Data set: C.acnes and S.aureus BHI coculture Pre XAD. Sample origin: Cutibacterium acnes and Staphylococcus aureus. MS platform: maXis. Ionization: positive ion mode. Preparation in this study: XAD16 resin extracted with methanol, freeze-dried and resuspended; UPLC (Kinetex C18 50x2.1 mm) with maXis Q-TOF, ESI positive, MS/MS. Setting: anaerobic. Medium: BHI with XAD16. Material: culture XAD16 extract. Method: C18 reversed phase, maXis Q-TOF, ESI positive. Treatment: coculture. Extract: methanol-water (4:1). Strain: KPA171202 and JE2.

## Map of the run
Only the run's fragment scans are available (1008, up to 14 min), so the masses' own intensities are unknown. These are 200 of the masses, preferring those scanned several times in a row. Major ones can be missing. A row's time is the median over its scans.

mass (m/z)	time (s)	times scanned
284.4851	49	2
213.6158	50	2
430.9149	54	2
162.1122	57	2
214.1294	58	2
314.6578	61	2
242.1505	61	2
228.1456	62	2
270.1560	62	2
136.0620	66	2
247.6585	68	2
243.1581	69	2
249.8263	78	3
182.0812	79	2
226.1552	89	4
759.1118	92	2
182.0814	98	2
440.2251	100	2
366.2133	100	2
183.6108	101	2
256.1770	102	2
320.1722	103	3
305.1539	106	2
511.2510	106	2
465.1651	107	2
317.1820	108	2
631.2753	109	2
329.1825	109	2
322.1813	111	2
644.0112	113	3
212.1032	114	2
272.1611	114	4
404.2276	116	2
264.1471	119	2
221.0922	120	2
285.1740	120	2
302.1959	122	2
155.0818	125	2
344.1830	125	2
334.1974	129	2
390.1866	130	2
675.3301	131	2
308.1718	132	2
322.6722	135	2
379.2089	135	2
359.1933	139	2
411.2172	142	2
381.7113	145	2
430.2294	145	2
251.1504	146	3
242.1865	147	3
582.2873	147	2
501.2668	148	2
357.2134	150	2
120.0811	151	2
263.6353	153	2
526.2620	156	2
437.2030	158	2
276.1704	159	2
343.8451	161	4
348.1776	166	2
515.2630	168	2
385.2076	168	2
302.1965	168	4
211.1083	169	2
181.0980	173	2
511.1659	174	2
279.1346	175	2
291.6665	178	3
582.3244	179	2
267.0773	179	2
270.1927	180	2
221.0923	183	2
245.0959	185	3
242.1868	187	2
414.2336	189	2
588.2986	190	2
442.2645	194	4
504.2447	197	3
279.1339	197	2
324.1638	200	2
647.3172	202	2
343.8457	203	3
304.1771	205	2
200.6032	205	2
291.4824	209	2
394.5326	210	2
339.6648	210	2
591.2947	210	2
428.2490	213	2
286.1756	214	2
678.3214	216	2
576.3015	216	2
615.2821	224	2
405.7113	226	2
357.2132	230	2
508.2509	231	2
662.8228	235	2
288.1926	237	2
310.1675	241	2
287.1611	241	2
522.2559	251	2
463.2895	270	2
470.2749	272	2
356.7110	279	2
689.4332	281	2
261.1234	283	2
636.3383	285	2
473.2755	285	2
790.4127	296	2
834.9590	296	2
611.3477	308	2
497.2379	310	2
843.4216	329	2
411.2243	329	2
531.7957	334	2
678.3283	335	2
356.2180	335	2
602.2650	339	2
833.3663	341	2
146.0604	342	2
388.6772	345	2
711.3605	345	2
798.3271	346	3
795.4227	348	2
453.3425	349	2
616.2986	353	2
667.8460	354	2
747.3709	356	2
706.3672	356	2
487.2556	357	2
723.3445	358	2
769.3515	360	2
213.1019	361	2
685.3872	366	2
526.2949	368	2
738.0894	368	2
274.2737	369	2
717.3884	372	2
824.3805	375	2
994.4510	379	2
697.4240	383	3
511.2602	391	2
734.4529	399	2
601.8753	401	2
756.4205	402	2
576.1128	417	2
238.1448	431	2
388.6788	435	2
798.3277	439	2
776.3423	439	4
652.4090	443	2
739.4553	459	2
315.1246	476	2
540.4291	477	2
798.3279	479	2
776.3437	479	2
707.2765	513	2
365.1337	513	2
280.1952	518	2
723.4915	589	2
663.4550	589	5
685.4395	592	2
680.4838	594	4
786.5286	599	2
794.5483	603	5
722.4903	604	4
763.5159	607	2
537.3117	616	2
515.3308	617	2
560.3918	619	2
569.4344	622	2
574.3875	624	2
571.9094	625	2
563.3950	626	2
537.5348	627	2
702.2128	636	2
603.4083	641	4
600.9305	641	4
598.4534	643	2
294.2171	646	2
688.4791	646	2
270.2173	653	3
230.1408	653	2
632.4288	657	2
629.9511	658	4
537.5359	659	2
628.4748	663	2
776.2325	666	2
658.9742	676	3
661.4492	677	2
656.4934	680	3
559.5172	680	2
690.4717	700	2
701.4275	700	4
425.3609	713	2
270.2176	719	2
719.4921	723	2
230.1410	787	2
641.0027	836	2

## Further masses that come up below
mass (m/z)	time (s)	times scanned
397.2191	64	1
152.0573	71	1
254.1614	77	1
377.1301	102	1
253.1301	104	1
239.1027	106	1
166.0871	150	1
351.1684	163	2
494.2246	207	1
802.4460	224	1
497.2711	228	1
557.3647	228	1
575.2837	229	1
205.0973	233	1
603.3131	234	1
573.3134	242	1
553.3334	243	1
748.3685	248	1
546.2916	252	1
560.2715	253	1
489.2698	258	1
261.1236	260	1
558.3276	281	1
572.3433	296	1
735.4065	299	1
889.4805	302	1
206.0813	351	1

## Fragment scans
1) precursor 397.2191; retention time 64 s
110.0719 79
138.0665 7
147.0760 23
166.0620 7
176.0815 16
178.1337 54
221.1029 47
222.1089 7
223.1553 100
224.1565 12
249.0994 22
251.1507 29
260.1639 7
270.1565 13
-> [M+H]+ of C17H28N6O5; a weak lead is CC(C)CC(NC(=O)C(N)Cc1cnc[nH]1)C(=O)NC(CCC(N)=O)C(=O)O or something close to it. Class: Polypeptides.
Structure candidates for C17H28N6O5 [M+H]+, most likely first:
- CC(C)CC(NC(=O)C(N)Cc1cnc[nH]1)C(=O)NC(CCC(N)=O)C(=O)O 0.10
- CCC(C)C(NC(=O)C(N)Cc1cnc[nH]1)C(=O)NC(CCC(N)=O)C(=O)O 0.04
- other 0.86
Peak assignments:
- 110.0719 C5H8N3+
- 138.0665 C6H8N3O+
- 147.0760 C5H11N2O3+
- 166.0620 C7H8N3O2+
- 176.0815 C9H10N3O+
- 178.1337 C10H16N3+
- 221.1029 C10H13N4O2+
- 249.0994 C11H13N4O3+
- 251.1507 C12H19N4O2+
- 270.1565 C11H20N5O3+

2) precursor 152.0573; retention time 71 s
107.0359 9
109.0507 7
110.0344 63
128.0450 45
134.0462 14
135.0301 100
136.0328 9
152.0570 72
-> Putatively guanine (C5H5N5O, [M+H]+): Nc1nc(=O)c2[nH]cnc2[nH]1.
Peak assignments:
- 109.0507 C4H5N4+ loss of HNCO
- 110.0344 C4H4N3O+ loss of CH2N2
- 134.0462 C5H4N5+ loss of H2O
- 135.0301 C5H3N4O+ loss of NH3
- 152.0570 precursor

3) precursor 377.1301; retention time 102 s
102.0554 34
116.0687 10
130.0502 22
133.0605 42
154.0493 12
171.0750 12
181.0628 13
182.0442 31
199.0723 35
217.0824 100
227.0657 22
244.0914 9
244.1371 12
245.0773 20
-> [M+H]+ of C13H20N4O9; a weak lead is Asp-Glu-Asn, NC(=O)CC(NC(=O)C(CCC(=O)O)NC(=O)C(N)CC(=O)O)C(=O)O or something close to it.
Peak assignments:
- 102.0554 C4H8NO2+
- 130.0502 C5H8NO3+
- 133.0605 C4H9N2O3+
- 154.0493 C7H8NO3+
- 181.0628 C11H7N3+•
- 182.0442 C8H8NO4+
- 199.0723 C8H11N2O4+
- 217.0824 C8H13N2O5+
- 227.0657 C9H11N2O5+
- 245.0773 C9H13N2O6+

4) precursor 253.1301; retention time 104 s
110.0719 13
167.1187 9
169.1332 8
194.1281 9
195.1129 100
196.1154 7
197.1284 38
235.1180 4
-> [M+H]+ of C11H16N4O3; a weak lead is Pro-His, O=C(O)C(Cc1cnc[nH]1)NC(=O)C1CCCN1 or something close to it.
Structure candidates for C11H16N4O3 [M+H]+, most likely first:
- Pro-His, O=C(O)C(Cc1cnc[nH]1)NC(=O)C1CCCN1 0.39
- Histidylproline, NC(Cc1c[nH]cn1)C(=O)N1CCCC1C(=O)O 0.06
- other 0.55
Peak assignments:
- 110.0719 C5H8N3+
- 167.1187 C9H15N2O+ loss of C2H2N2O2
- 169.1332 C9H17N2O+ loss of C2N2O2
- 194.1281 C10H16N3O+ loss of CHNO2
- 195.1129 C10H15N2O2+ loss of CH2N2O
- 197.1284 C10H17N2O2+ loss of CN2O
- 235.1180 C11H15N4O2+ loss of H2O

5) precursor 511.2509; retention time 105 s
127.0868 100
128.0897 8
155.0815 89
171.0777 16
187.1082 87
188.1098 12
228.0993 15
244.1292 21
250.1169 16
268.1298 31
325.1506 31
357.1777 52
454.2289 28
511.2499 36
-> [M+H]+ of C22H34N6O8; a weak lead is CC(NC(=O)C1CCCN1C(=O)CNC(=O)C1CC(O)CN1C(=O)C1CCCN1C(=O)CN)C(=O)O or something close to it.
Peak assignments:
- 127.0868 C6H11N2O+
- 155.0815 C7H11N2O2+
- 187.1082 C8H15N2O3+
- 244.1292 C10H18N3O4+
- 268.1298 C12H18N3O4+
- 325.1506 C14H21N4O5+
- 357.1777 C15H25N4O6+
- 454.2289 C20H32N5O7+ loss of C2H3NO
- 511.2499 precursor

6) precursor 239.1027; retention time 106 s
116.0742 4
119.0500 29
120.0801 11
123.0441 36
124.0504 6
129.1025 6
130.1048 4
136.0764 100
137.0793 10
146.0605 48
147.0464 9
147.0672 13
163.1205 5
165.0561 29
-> Likely Gly-Tyr, NCC(=O)NC(Cc1ccc(O)cc1)C(=O)O or a close isomer (C11H14N2O4, [M+H]+).
Peak assignments:
- 119.0500 C8H7O+
- 120.0801 C8H10N+
- 123.0441 C7H7O2+
- 136.0764 C8H10NO+
- 146.0605 C9H8NO+ loss of C2H7NO3
- 147.0672 C9H9NO+•

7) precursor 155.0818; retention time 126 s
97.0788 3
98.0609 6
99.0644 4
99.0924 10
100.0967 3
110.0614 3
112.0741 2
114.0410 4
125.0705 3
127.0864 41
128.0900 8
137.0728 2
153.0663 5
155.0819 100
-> Likely Cyclo-prolylglycine, O=C1NCC(=O)N2CCCC12 or a close isomer (C7H10N2O2, [M+H]+). Class: Carboxylic acids and derivatives.
Peak assignments:
- 98.0609 C5H8NO+ loss of C2H3NO
- 99.0924 C5H11N2+ loss of C2O2
- 125.0705 C6H9N2O+ loss of CH2O
- 127.0864 C6H11N2O+ loss of CO
- 155.0819 precursor

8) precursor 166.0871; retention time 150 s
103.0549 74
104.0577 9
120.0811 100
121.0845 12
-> Phenylalanine, NC(Cc1ccccc1)C(=O)O; C9H11NO2, [M+H]+. No standard was run.
Structure candidates for C9H11NO2 [M+H]+, most likely first:
- Phenylalanine, NC(Cc1ccccc1)C(=O)O 0.93
- other 0.07
Peak assignments:
- 103.0549 C8H7+ loss of CH5NO2
- 120.0811 C8H10N+ phenylalanine immonium

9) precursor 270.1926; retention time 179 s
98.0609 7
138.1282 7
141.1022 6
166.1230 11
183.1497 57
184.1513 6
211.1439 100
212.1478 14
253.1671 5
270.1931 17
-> [M+H]+ of C12H23N5O2; a weak lead is cyclo(L-Leu-Arg), CC(C)CC1NC(=O)C(CCCNC(=N)N)NC1=O or something close to it. Class: Carboxylic acids and derivatives.
Structure candidates for C12H23N5O2 [M+H]+, most likely first:
- cyclo(L-Leu-Arg), CC(C)CC1NC(=O)C(CCCNC(=N)N)NC1=O 0.36
- CCC(C)C1NC(=O)C(CCCNC(=N)N)NC1=O (in silico) 0.08
- other 0.56
Peak assignments:
- 98.0609 C5H8NO+
- 138.1282 C9H16N+
- 141.1022 C7H13N2O+
- 166.1230 C10H16NO+
- 183.1497 C10H19N2O+ loss of C2H5N3O
- 211.1439 C11H19N2O2+ loss of CH5N3
- 253.1671 C12H21N4O2+ loss of NH3
- 270.1931 precursor

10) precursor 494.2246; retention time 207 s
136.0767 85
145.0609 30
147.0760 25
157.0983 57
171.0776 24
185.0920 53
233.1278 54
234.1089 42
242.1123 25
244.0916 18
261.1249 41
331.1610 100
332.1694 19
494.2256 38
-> [M+H]+ of C22H31N5O8; a weak lead is CC(NC(=O)CNC(=O)C(CO)NC(=O)C1CCCN1C(=O)C(N)Cc1ccc(O)cc1)C(=O)O or something close to it.
Peak assignments:
- 136.0767 C8H10NO+
- 145.0609 C5H9N2O3+
- 147.0760 C5H11N2O3+
- 157.0983 C7H13N2O2+
- 171.0776 C7H11N2O3+
- 185.0920 C8H13N2O3+
- 233.1278 C13H17N2O2+
- 234.1089 C8H16N3O5+
- 261.1249 C14H17N2O3+
- 331.1610 C13H23N4O6+
- 494.2256 precursor

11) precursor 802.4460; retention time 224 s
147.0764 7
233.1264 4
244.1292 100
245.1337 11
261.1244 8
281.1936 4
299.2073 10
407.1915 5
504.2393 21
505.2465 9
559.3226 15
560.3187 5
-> [M+H]+ of C38H59N9O10; a weak lead is CC(NC(=O)C(N)CCCCN)C(=O)NC(C(=O)N1CCCC1C(=O)NC(Cc1ccc(O)cc1)C(=O)N1CCCC1C(=O)NC(CCC(N)=O)C(=O)O)C(C)C or something close to it.
Peak assignments:
- 147.0764 C5H11N2O3+
- 233.1264 C9H13N8+
- 244.1292 C10H18N3O4+
- 261.1244 C14H17N2O3+
- 281.1936 C9H25N6O4+
- 299.2073 C14H27N4O3+
- 505.2465 C28H33N4O5+

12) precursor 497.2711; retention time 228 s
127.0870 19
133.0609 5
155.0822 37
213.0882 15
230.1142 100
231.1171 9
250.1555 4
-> [M+H]+ of C22H36N6O7; a weak lead is CCC(C)C(NC(=O)C1CCCN1C(=O)CN)C(=O)N1CCCC1C(=O)NC(CC(N)=O)C(=O)O or something close to it.
Peak assignments:
- 127.0870 C6H11N2O+
- 133.0609 C4H9N2O3+
- 155.0822 C7H11N2O2+
- 230.1142 C9H16N3O4+
- 250.1555 C13H20N3O2+

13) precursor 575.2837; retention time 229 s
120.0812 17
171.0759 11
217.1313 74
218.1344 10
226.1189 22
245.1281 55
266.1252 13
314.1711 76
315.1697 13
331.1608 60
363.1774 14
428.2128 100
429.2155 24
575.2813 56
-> Likely NC(=O)CCC(NC(=O)C1CCCN1C(=O)C1CCCN1C(=O)C(N)Cc1ccccc1)C(=O)NC(CO)C(=O)O or a close isomer (C27H38N6O8, [M+H]+).
Peak assignments:
- 120.0812 C8H10N+
- 171.0759 C7H11N2O3+
- 226.1189 C10H16N3O3+
- 245.1281 C14H17N2O2+
- 266.1252 C11H16N5O3+
- 314.1711 C14H24N3O5+
- 315.1697 C18H23N2O3+
- 331.1608 C13H23N4O6+
- 428.2128 C18H30N5O7+
- 575.2813 precursor

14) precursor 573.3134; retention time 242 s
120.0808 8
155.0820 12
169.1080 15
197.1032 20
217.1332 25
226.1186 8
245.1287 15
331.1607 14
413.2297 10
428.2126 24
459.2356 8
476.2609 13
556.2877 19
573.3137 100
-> [M+H]+ of C27H40N8O6; a weak lead is NC(N)=NCCCC(N)C(=O)NCC(=O)N1CCCC1C(=O)NC(Cc1ccccc1)C(=O)N1CCCC1C(=O)O or something close to it.
Structure candidates for C27H40N8O6 [M+H]+, most likely first:
- NC(N)=NCCCC(N)C(=O)NCC(=O)N1CCCC1C(=O)NC(Cc1ccccc1)C(=O)N1CCCC1C(=O)O 0.11
- other 0.89
Peak assignments:
- 120.0808 C8H10N+
- 155.0820 C7H11N2O2+
- 169.1080 C7H13N4O+
- 217.1332 C13H17N2O+
- 226.1186 C10H16N3O3+
- 245.1287 C14H17N2O2+
- 331.1607 C13H23N4O6+
- 413.2297 C21H29N6O3+
- 428.2126 C16H28N8O6+•
- 459.2356 C22H31N6O5+
- 476.2609 C22H34N7O5+ loss of C5H7NO
- 556.2877 C27H38N7O6+ loss of NH3
- 573.3137 precursor

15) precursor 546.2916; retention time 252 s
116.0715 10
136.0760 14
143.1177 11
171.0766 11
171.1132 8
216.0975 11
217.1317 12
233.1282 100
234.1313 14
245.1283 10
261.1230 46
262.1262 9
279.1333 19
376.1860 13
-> [M+H]+ of C27H39N5O7; a weak lead is CC(N)C(=O)NC(C(=O)N1CCCC1C(=O)NC(Cc1ccc(O)cc1)C(=O)N1CCCC1C(=O)O)C(C)C or something close to it.
Peak assignments:
- 116.0715 C5H10NO2+
- 136.0760 C8H10NO+
- 143.1177 C7H15N2O+
- 171.0766 C7H11N2O3+
- 171.1132 C8H15N2O2+
- 216.0975 C8H14N3O4+
- 233.1282 C13H17N2O2+
- 245.1283 C14H17N2O2+
- 261.1230 C14H17N2O3+
- 279.1333 C14H19N2O4+
- 376.1860 C19H26N3O5+

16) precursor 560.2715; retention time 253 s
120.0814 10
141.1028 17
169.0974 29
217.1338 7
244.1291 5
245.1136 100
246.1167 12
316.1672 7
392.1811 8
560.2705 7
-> Likely CC(N)C(=O)N1CCCC1C(=O)NC(Cc1ccccc1)C(=O)N1CCCC1C(=O)NC(CCC(=O)O)C(=O)O or a close isomer (C27H37N5O8, [M+H]+).
Peak assignments:
- 120.0814 C8H10N+
- 141.1028 C7H13N2O+
- 169.0974 C8H13N2O2+
- 217.1338 C13H17N2O+
- 244.1291 C10H18N3O4+
- 245.1136 C10H17N2O5+
- 392.1811 C19H26N3O6+
- 560.2705 precursor

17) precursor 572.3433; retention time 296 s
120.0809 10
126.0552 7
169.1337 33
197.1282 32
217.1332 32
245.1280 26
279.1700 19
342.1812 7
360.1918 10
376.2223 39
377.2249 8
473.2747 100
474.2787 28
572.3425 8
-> [M+H]+ of C30H45N5O6; a weak lead is CC(C)CC(NC(=O)C(Cc1ccccc1)NC(=O)C1CCCN1C(=O)C1CCCN1C(=O)C(N)C(C)C)C(=O)O or something close to it.
Peak assignments:
- 120.0809 C8H10N+
- 126.0552 C6H8NO2+
- 169.1337 C9H17N2O+
- 197.1282 C10H17N2O2+
- 217.1332 C13H17N2O+
- 245.1280 C14H17N2O2+
- 279.1700 C15H23N2O3+
- 342.1812 C19H24N3O3+
- 360.1918 C19H26N3O4+
- 376.2223 C20H30N3O4+
- 473.2747 C25H37N4O5+ loss of C5H9NO
- 572.3425 precursor

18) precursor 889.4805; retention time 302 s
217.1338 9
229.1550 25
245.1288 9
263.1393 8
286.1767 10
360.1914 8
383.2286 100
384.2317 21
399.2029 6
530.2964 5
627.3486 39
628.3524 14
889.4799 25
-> [M+H]+ of C46H64N8O10; a weak lead is CCC(C)C(NC(=O)C1CCCN1C(=O)CNC(=O)C1CCCN1C(=O)C(Cc1ccccc1)NC(=O)C1CCCN1C(=O)C(Cc1ccc(O)cc1)NC(=O)C(N)C(C)C)C(=O)O or something close to it. Class: Carboxylic acids and derivatives.
Structure candidates for C46H64N8O10 [M+H]+, most likely first:
- CCC(C)C(NC(=O)C1CCCN1C(=O)CNC(=O)C1CCCN1C(=O)C(Cc1ccccc1)NC(=O)C1CCCN1C(=O)C(Cc1ccc(O)cc1)NC(=O)C(N)C(C)C)C(=O)O 0.38
- other 0.62
Peak assignments:
- 217.1338 C13H17N2O+
- 229.1550 C11H21N2O3+
- 245.1288 C14H17N2O2+
- 263.1393 C14H19N2O3+
- 360.1914 C19H26N3O4+
- 889.4799 precursor

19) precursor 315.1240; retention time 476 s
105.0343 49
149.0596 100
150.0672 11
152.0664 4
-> Likely Diethylene glycol dibenzoate, O=C(OCCOCCOC(=O)c1ccccc1)c1ccccc1 (C18H18O5, [M+H]+). A better scan would help confirm this.
Structure candidates for C18H18O5 [M+H]+, most likely first:
- Diethylene glycol dibenzoate, O=C(OCCOCCOC(=O)c1ccccc1)c1ccccc1 0.84
- other 0.16
Peak assignments:
- 105.0343 C7H5O+ benzoyl
- 149.0596 C9H9O2+
- 150.0672 C9H10O2+•

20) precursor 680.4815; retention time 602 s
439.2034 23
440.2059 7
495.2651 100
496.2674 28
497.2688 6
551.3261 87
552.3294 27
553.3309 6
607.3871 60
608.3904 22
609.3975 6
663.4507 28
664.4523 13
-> Likely Tris(2,4-di-tert-butylphenyl)phosphate, CC(C)(C)c1ccc(OP(=O)(Oc2ccc(C(C)(C)C)cc2C(C)(C)C)Oc2ccc(C(C)(C)C)cc2C(C)(C)C)c(C(C)(C)C)c1 (C42H63O4P, [M+NH4]+).

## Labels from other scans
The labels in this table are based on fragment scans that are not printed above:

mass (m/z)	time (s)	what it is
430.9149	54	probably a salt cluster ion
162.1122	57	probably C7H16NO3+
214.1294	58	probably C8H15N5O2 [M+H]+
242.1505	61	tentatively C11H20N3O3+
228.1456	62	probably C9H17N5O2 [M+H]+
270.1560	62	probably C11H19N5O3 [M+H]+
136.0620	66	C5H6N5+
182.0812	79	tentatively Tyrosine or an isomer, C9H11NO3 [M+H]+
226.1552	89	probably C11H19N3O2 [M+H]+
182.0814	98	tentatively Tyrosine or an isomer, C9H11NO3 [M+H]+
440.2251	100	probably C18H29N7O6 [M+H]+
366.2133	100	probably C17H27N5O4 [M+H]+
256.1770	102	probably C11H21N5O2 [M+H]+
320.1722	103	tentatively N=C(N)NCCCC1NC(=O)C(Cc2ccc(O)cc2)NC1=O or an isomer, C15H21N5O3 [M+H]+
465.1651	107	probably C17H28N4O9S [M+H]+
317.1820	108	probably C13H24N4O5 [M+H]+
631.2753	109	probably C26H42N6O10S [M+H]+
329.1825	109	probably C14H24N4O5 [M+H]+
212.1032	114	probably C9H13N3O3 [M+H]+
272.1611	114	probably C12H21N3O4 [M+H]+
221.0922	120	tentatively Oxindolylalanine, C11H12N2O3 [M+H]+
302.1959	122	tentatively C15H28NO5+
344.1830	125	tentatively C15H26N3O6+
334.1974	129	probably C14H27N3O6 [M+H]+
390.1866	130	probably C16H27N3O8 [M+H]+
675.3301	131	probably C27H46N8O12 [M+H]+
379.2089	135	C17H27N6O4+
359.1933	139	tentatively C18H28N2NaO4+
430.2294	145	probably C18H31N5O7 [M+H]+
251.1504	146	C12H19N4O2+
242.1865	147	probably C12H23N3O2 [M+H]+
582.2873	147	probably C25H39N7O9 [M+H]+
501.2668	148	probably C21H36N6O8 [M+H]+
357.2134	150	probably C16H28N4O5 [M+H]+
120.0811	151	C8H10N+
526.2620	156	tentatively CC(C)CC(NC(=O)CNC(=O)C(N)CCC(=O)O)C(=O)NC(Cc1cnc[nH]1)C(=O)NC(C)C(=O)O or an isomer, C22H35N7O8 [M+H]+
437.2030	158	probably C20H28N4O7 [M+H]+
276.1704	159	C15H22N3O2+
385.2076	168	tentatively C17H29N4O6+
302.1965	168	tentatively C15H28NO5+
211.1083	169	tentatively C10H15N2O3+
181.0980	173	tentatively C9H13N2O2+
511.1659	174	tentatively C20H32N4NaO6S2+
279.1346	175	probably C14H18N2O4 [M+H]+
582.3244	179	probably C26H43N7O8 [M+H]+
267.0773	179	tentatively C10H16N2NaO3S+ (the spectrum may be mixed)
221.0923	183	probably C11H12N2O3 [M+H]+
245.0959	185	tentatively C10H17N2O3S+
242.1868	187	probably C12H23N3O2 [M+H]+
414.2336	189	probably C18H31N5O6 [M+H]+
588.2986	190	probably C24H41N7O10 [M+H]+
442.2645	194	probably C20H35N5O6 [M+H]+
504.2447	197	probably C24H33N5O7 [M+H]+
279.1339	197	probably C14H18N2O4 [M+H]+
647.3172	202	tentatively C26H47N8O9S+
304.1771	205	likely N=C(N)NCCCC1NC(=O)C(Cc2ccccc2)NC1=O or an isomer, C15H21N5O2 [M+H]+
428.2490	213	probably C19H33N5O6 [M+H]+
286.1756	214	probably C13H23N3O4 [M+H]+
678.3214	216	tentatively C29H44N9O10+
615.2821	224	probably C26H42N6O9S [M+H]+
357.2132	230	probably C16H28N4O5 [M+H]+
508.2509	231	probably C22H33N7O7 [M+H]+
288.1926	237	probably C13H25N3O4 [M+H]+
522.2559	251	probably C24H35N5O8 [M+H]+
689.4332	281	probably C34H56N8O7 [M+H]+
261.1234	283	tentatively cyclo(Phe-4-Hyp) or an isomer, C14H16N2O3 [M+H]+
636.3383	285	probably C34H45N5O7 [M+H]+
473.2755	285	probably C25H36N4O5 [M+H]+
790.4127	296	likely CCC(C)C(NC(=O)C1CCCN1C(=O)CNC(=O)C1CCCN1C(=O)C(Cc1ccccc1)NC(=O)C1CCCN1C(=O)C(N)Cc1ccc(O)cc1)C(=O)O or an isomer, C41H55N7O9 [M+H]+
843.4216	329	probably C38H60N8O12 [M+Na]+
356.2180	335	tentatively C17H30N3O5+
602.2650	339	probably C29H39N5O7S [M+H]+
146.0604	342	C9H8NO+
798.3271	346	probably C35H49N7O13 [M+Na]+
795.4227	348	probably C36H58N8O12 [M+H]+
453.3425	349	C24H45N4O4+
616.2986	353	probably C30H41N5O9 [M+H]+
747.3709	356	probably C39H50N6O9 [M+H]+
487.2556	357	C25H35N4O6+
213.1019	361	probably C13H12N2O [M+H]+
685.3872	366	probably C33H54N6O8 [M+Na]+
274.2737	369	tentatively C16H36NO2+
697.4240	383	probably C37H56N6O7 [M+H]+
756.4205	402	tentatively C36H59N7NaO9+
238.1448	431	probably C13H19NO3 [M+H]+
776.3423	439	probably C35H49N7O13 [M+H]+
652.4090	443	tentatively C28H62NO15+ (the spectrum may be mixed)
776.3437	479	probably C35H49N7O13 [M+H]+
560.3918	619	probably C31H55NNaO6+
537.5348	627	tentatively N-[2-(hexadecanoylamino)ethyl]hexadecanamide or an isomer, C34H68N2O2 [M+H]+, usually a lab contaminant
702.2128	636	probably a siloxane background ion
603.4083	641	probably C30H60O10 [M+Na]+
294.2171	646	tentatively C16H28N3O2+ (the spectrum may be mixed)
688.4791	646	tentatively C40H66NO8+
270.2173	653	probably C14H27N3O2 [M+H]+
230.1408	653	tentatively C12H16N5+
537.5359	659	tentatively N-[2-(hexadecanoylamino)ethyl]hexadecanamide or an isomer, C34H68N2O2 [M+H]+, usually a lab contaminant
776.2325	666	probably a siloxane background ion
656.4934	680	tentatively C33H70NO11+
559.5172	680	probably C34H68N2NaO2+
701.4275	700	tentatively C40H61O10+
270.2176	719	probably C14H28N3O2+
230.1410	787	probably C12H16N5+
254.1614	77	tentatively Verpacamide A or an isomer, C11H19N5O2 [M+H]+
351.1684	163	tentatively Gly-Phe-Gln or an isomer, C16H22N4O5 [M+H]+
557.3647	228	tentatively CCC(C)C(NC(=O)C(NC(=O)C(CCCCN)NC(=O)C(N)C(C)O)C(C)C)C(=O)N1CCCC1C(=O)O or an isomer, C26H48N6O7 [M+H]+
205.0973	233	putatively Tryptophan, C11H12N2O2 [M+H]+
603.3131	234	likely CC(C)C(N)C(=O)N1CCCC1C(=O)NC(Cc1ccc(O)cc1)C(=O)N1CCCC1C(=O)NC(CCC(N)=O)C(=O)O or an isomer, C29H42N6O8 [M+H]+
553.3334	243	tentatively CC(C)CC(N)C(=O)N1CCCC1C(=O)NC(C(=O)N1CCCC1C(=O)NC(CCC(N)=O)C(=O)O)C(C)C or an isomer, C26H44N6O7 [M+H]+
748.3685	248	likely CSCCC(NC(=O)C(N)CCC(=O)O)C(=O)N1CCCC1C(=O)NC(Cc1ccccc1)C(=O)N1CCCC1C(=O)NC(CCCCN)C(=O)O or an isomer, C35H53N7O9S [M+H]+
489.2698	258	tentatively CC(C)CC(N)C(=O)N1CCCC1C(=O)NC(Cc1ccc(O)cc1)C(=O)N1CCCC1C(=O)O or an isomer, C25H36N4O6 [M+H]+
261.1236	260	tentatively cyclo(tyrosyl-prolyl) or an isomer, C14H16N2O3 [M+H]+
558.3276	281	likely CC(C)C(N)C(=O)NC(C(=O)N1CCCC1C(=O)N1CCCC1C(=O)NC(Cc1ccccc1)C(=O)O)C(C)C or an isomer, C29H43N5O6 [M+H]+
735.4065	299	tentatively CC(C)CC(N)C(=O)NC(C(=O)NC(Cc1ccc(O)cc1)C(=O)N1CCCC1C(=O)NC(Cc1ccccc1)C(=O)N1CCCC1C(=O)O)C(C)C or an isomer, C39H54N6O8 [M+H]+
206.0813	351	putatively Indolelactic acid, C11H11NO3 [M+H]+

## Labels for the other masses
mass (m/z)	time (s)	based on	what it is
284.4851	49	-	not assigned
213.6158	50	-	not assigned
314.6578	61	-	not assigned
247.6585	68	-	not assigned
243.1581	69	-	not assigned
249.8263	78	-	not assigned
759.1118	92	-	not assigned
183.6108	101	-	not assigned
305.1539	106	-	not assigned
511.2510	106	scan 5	tentatively CC(NC(=O)C1CCCN1C(=O)CNC(=O)C1CC(O)CN1C(=O)C1CCCN1C(=O)CN)C(=O)O or an isomer, C22H34N6O8 [M+H]+
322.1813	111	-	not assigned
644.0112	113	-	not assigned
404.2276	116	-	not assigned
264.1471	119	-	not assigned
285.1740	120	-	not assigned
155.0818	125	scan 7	likely Cyclo-prolylglycine or an isomer, C7H10N2O2 [M+H]+
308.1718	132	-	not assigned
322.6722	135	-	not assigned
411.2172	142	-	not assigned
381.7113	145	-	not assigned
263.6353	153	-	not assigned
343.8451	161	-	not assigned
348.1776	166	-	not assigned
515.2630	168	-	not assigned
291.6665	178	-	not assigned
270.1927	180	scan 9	tentatively cyclo(L-Leu-Arg) or an isomer, C12H23N5O2 [M+H]+
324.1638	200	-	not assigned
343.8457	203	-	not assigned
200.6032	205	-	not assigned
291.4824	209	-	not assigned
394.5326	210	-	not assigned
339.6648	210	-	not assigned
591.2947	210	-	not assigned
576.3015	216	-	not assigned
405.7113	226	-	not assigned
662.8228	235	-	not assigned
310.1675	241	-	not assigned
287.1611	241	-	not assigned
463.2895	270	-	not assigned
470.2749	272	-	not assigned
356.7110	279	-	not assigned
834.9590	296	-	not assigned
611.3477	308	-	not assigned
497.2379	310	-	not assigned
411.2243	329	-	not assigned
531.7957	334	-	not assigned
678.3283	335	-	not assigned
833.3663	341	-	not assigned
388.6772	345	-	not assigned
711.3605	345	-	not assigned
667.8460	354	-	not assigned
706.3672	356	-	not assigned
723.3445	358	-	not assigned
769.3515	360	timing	probably [M+Na]+ of the molecule that gives 747.3709 (C39H50N6O9)
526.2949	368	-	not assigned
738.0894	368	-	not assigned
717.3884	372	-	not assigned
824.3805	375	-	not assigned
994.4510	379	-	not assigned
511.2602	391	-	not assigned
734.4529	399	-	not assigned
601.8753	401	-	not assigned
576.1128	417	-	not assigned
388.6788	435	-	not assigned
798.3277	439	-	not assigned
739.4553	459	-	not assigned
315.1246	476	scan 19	likely Diethylene glycol dibenzoate, C18H18O5 [M+H]+, usually a lab contaminant
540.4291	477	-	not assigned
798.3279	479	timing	probably [M+Na]+ of the molecule that gives 776.3437 (C35H49N7O13)
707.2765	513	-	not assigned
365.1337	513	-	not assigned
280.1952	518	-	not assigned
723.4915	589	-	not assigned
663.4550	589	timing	probably [M+H]+ of the molecule that gives 680.4838 (likely Tris(2,4-di-tert-butylphenyl)phosphate), usually a lab contaminant
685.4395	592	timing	probably [M+Na]+ of the molecule that gives 680.4838 (likely Tris(2,4-di-tert-butylphenyl)phosphate), usually a lab contaminant
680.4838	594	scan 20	likely Tris(2,4-di-tert-butylphenyl)phosphate, C42H63O4P [M+NH4]+, usually a lab contaminant
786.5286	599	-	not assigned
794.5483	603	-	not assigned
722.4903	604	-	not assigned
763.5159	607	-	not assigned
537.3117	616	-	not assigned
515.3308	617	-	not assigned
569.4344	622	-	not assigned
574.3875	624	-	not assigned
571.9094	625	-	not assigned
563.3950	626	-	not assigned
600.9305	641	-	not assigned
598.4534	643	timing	probably [M+NH4]+ of the molecule that gives 603.4083 (C30H60O10)
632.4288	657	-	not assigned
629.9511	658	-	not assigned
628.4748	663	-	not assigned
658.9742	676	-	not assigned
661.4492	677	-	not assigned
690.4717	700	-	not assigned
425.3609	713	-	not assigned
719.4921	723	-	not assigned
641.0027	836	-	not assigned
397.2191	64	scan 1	tentatively CC(C)CC(NC(=O)C(N)Cc1cnc[nH]1)C(=O)NC(CCC(N)=O)C(=O)O or an isomer, C17H28N6O5 [M+H]+
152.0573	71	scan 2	putatively guanine, C5H5N5O [M+H]+
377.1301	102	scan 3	tentatively Asp-Glu-Asn or an isomer, C13H20N4O9 [M+H]+
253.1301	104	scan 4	tentatively Pro-His or an isomer, C11H16N4O3 [M+H]+
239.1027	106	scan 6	likely Gly-Tyr or an isomer, C11H14N2O4 [M+H]+
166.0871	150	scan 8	Phenylalanine, C9H11NO2 [M+H]+
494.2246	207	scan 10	tentatively CC(NC(=O)CNC(=O)C(CO)NC(=O)C1CCCN1C(=O)C(N)Cc1ccc(O)cc1)C(=O)O or an isomer, C22H31N5O8 [M+H]+
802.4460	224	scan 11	tentatively CC(NC(=O)C(N)CCCCN)C(=O)NC(C(=O)N1CCCC1C(=O)NC(Cc1ccc(O)cc1)C(=O)N1CCCC1C(=O)NC(CCC(N)=O)C(=O)O)C(C)C or an isomer, C38H59N9O10 [M+H]+
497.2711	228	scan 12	tentatively CCC(C)C(NC(=O)C1CCCN1C(=O)CN)C(=O)N1CCCC1C(=O)NC(CC(N)=O)C(=O)O or an isomer, C22H36N6O7 [M+H]+
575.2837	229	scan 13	likely NC(=O)CCC(NC(=O)C1CCCN1C(=O)C1CCCN1C(=O)C(N)Cc1ccccc1)C(=O)NC(CO)C(=O)O or an isomer, C27H38N6O8 [M+H]+
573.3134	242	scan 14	tentatively NC(N)=NCCCC(N)C(=O)NCC(=O)N1CCCC1C(=O)NC(Cc1ccccc1)C(=O)N1CCCC1C(=O)O or an isomer, C27H40N8O6 [M+H]+
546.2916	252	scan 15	tentatively CC(N)C(=O)NC(C(=O)N1CCCC1C(=O)NC(Cc1ccc(O)cc1)C(=O)N1CCCC1C(=O)O)C(C)C or an isomer, C27H39N5O7 [M+H]+
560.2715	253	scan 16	likely CC(N)C(=O)N1CCCC1C(=O)NC(Cc1ccccc1)C(=O)N1CCCC1C(=O)NC(CCC(=O)O)C(=O)O or an isomer, C27H37N5O8 [M+H]+
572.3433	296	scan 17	tentatively CC(C)CC(NC(=O)C(Cc1ccccc1)NC(=O)C1CCCN1C(=O)C1CCCN1C(=O)C(N)C(C)C)C(=O)O or an isomer, C30H45N5O6 [M+H]+
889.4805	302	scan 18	tentatively CCC(C)C(NC(=O)C1CCCN1C(=O)CNC(=O)C1CCCN1C(=O)C(Cc1ccccc1)NC(=O)C1CCCN1C(=O)C(Cc1ccc(O)cc1)NC(=O)C(N)C(C)C)C(=O)O or an isomer, C46H64N8O10 [M+H]+

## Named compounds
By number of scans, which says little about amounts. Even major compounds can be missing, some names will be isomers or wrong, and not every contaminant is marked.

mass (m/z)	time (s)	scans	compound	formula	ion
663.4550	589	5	likely Tris(2,4-di-tert-butylphenyl)phosphate, usually a lab contaminant	C42H63O4P	probably [M+H]+
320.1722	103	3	tentatively N=C(N)NCCCC1NC(=O)C(Cc2ccc(O)cc2)NC1=O or an isomer	C15H21N5O3	[M+H]+
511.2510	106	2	tentatively CC(NC(=O)C1CCCN1C(=O)CNC(=O)C1CC(O)CN1C(=O)C1CCCN1C(=O)CN)C(=O)O or an isomer	C22H34N6O8	[M+H]+
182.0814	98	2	tentatively Tyrosine or an isomer	C9H11NO3	[M+H]+
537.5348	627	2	tentatively N-[2-(hexadecanoylamino)ethyl]hexadecanamide or an isomer, usually a lab contaminant	C34H68N2O2	[M+H]+
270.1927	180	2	tentatively cyclo(L-Leu-Arg) or an isomer	C12H23N5O2	[M+H]+
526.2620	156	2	tentatively CC(C)CC(NC(=O)CNC(=O)C(N)CCC(=O)O)C(=O)NC(Cc1cnc[nH]1)C(=O)NC(C)C(=O)O or an isomer	C22H35N7O8	[M+H]+
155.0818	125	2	likely Cyclo-prolylglycine or an isomer	C7H10N2O2	[M+H]+
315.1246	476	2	likely Diethylene glycol dibenzoate, usually a lab contaminant	C18H18O5	[M+H]+
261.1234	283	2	tentatively cyclo(Phe-4-Hyp) or an isomer	C14H16N2O3	[M+H]+
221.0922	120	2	tentatively Oxindolylalanine	C11H12N2O3	[M+H]+
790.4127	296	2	likely CCC(C)C(NC(=O)C1CCCN1C(=O)CNC(=O)C1CCCN1C(=O)C(Cc1ccccc1)NC(=O)C1CCCN1C(=O)C(N)Cc1ccc(O)cc1)C(=O)O or an isomer	C41H55N7O9	[M+H]+
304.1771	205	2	likely N=C(N)NCCCC1NC(=O)C(Cc2ccccc2)NC1=O or an isomer	C15H21N5O2	[M+H]+
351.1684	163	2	tentatively Gly-Phe-Gln or an isomer	C16H22N4O5	[M+H]+
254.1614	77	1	tentatively Verpacamide A or an isomer	C11H19N5O2	[M+H]+
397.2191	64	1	tentatively CC(C)CC(NC(=O)C(N)Cc1cnc[nH]1)C(=O)NC(CCC(N)=O)C(=O)O or an isomer	C17H28N6O5	[M+H]+
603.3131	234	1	likely CC(C)C(N)C(=O)N1CCCC1C(=O)NC(Cc1ccc(O)cc1)C(=O)N1CCCC1C(=O)NC(CCC(N)=O)C(=O)O or an isomer	C29H42N6O8	[M+H]+
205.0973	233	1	putatively Tryptophan	C11H12N2O2	[M+H]+
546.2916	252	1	tentatively CC(N)C(=O)NC(C(=O)N1CCCC1C(=O)NC(Cc1ccc(O)cc1)C(=O)N1CCCC1C(=O)O)C(C)C or an isomer	C27H39N5O7	[M+H]+
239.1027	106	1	likely Gly-Tyr or an isomer	C11H14N2O4	[M+H]+
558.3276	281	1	likely CC(C)C(N)C(=O)NC(C(=O)N1CCCC1C(=O)N1CCCC1C(=O)NC(Cc1ccccc1)C(=O)O)C(C)C or an isomer	C29H43N5O6	[M+H]+
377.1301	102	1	tentatively Asp-Glu-Asn or an isomer	C13H20N4O9	[M+H]+
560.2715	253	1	likely CC(N)C(=O)N1CCCC1C(=O)NC(Cc1ccccc1)C(=O)N1CCCC1C(=O)NC(CCC(=O)O)C(=O)O or an isomer	C27H37N5O8	[M+H]+
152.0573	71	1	putatively guanine	C5H5N5O	[M+H]+
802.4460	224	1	tentatively CC(NC(=O)C(N)CCCCN)C(=O)NC(C(=O)N1CCCC1C(=O)NC(Cc1ccc(O)cc1)C(=O)N1CCCC1C(=O)NC(CCC(N)=O)C(=O)O)C(C)C or an isomer	C38H59N9O10	[M+H]+
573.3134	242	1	tentatively NC(N)=NCCCC(N)C(=O)NCC(=O)N1CCCC1C(=O)NC(Cc1ccccc1)C(=O)N1CCCC1C(=O)O or an isomer	C27H40N8O6	[M+H]+
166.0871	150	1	Phenylalanine	C9H11NO2	[M+H]+
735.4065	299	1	tentatively CC(C)CC(N)C(=O)NC(C(=O)NC(Cc1ccc(O)cc1)C(=O)N1CCCC1C(=O)NC(Cc1ccccc1)C(=O)N1CCCC1C(=O)O)C(C)C or an isomer	C39H54N6O8	[M+H]+
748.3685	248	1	likely CSCCC(NC(=O)C(N)CCC(=O)O)C(=O)N1CCCC1C(=O)NC(Cc1ccccc1)C(=O)N1CCCC1C(=O)NC(CCCCN)C(=O)O or an isomer	C35H53N7O9S	[M+H]+
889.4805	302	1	tentatively CCC(C)C(NC(=O)C1CCCN1C(=O)CNC(=O)C1CCCN1C(=O)C(Cc1ccccc1)NC(=O)C1CCCN1C(=O)C(Cc1ccc(O)cc1)NC(=O)C(N)C(C)C)C(=O)O or an isomer	C46H64N8O10	[M+H]+
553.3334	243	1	tentatively CC(C)CC(N)C(=O)N1CCCC1C(=O)NC(C(=O)N1CCCC1C(=O)NC(CCC(N)=O)C(=O)O)C(C)C or an isomer	C26H44N6O7	[M+H]+
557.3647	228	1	tentatively CCC(C)C(NC(=O)C(NC(=O)C(CCCCN)NC(=O)C(N)C(C)O)C(C)C)C(=O)N1CCCC1C(=O)O or an isomer	C26H48N6O7	[M+H]+
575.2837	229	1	likely NC(=O)CCC(NC(=O)C1CCCN1C(=O)C1CCCN1C(=O)C(N)Cc1ccccc1)C(=O)NC(CO)C(=O)O or an isomer	C27H38N6O8	[M+H]+
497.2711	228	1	tentatively CCC(C)C(NC(=O)C1CCCN1C(=O)CN)C(=O)N1CCCC1C(=O)NC(CC(N)=O)C(=O)O or an isomer	C22H36N6O7	[M+H]+
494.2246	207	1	tentatively CC(NC(=O)CNC(=O)C(CO)NC(=O)C1CCCN1C(=O)C(N)Cc1ccc(O)cc1)C(=O)O or an isomer	C22H31N5O8	[M+H]+
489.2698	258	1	tentatively CC(C)CC(N)C(=O)N1CCCC1C(=O)NC(Cc1ccc(O)cc1)C(=O)N1CCCC1C(=O)O or an isomer	C25H36N4O6	[M+H]+
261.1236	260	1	tentatively cyclo(tyrosyl-prolyl) or an isomer	C14H16N2O3	[M+H]+
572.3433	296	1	tentatively CC(C)CC(NC(=O)C(Cc1ccccc1)NC(=O)C1CCCN1C(=O)C1CCCN1C(=O)C(N)C(C)C)C(=O)O or an isomer	C30H45N5O6	[M+H]+
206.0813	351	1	putatively Indolelactic acid	C11H11NO3	[M+H]+
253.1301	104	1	tentatively Pro-His or an isomer	C11H16N4O3	[M+H]+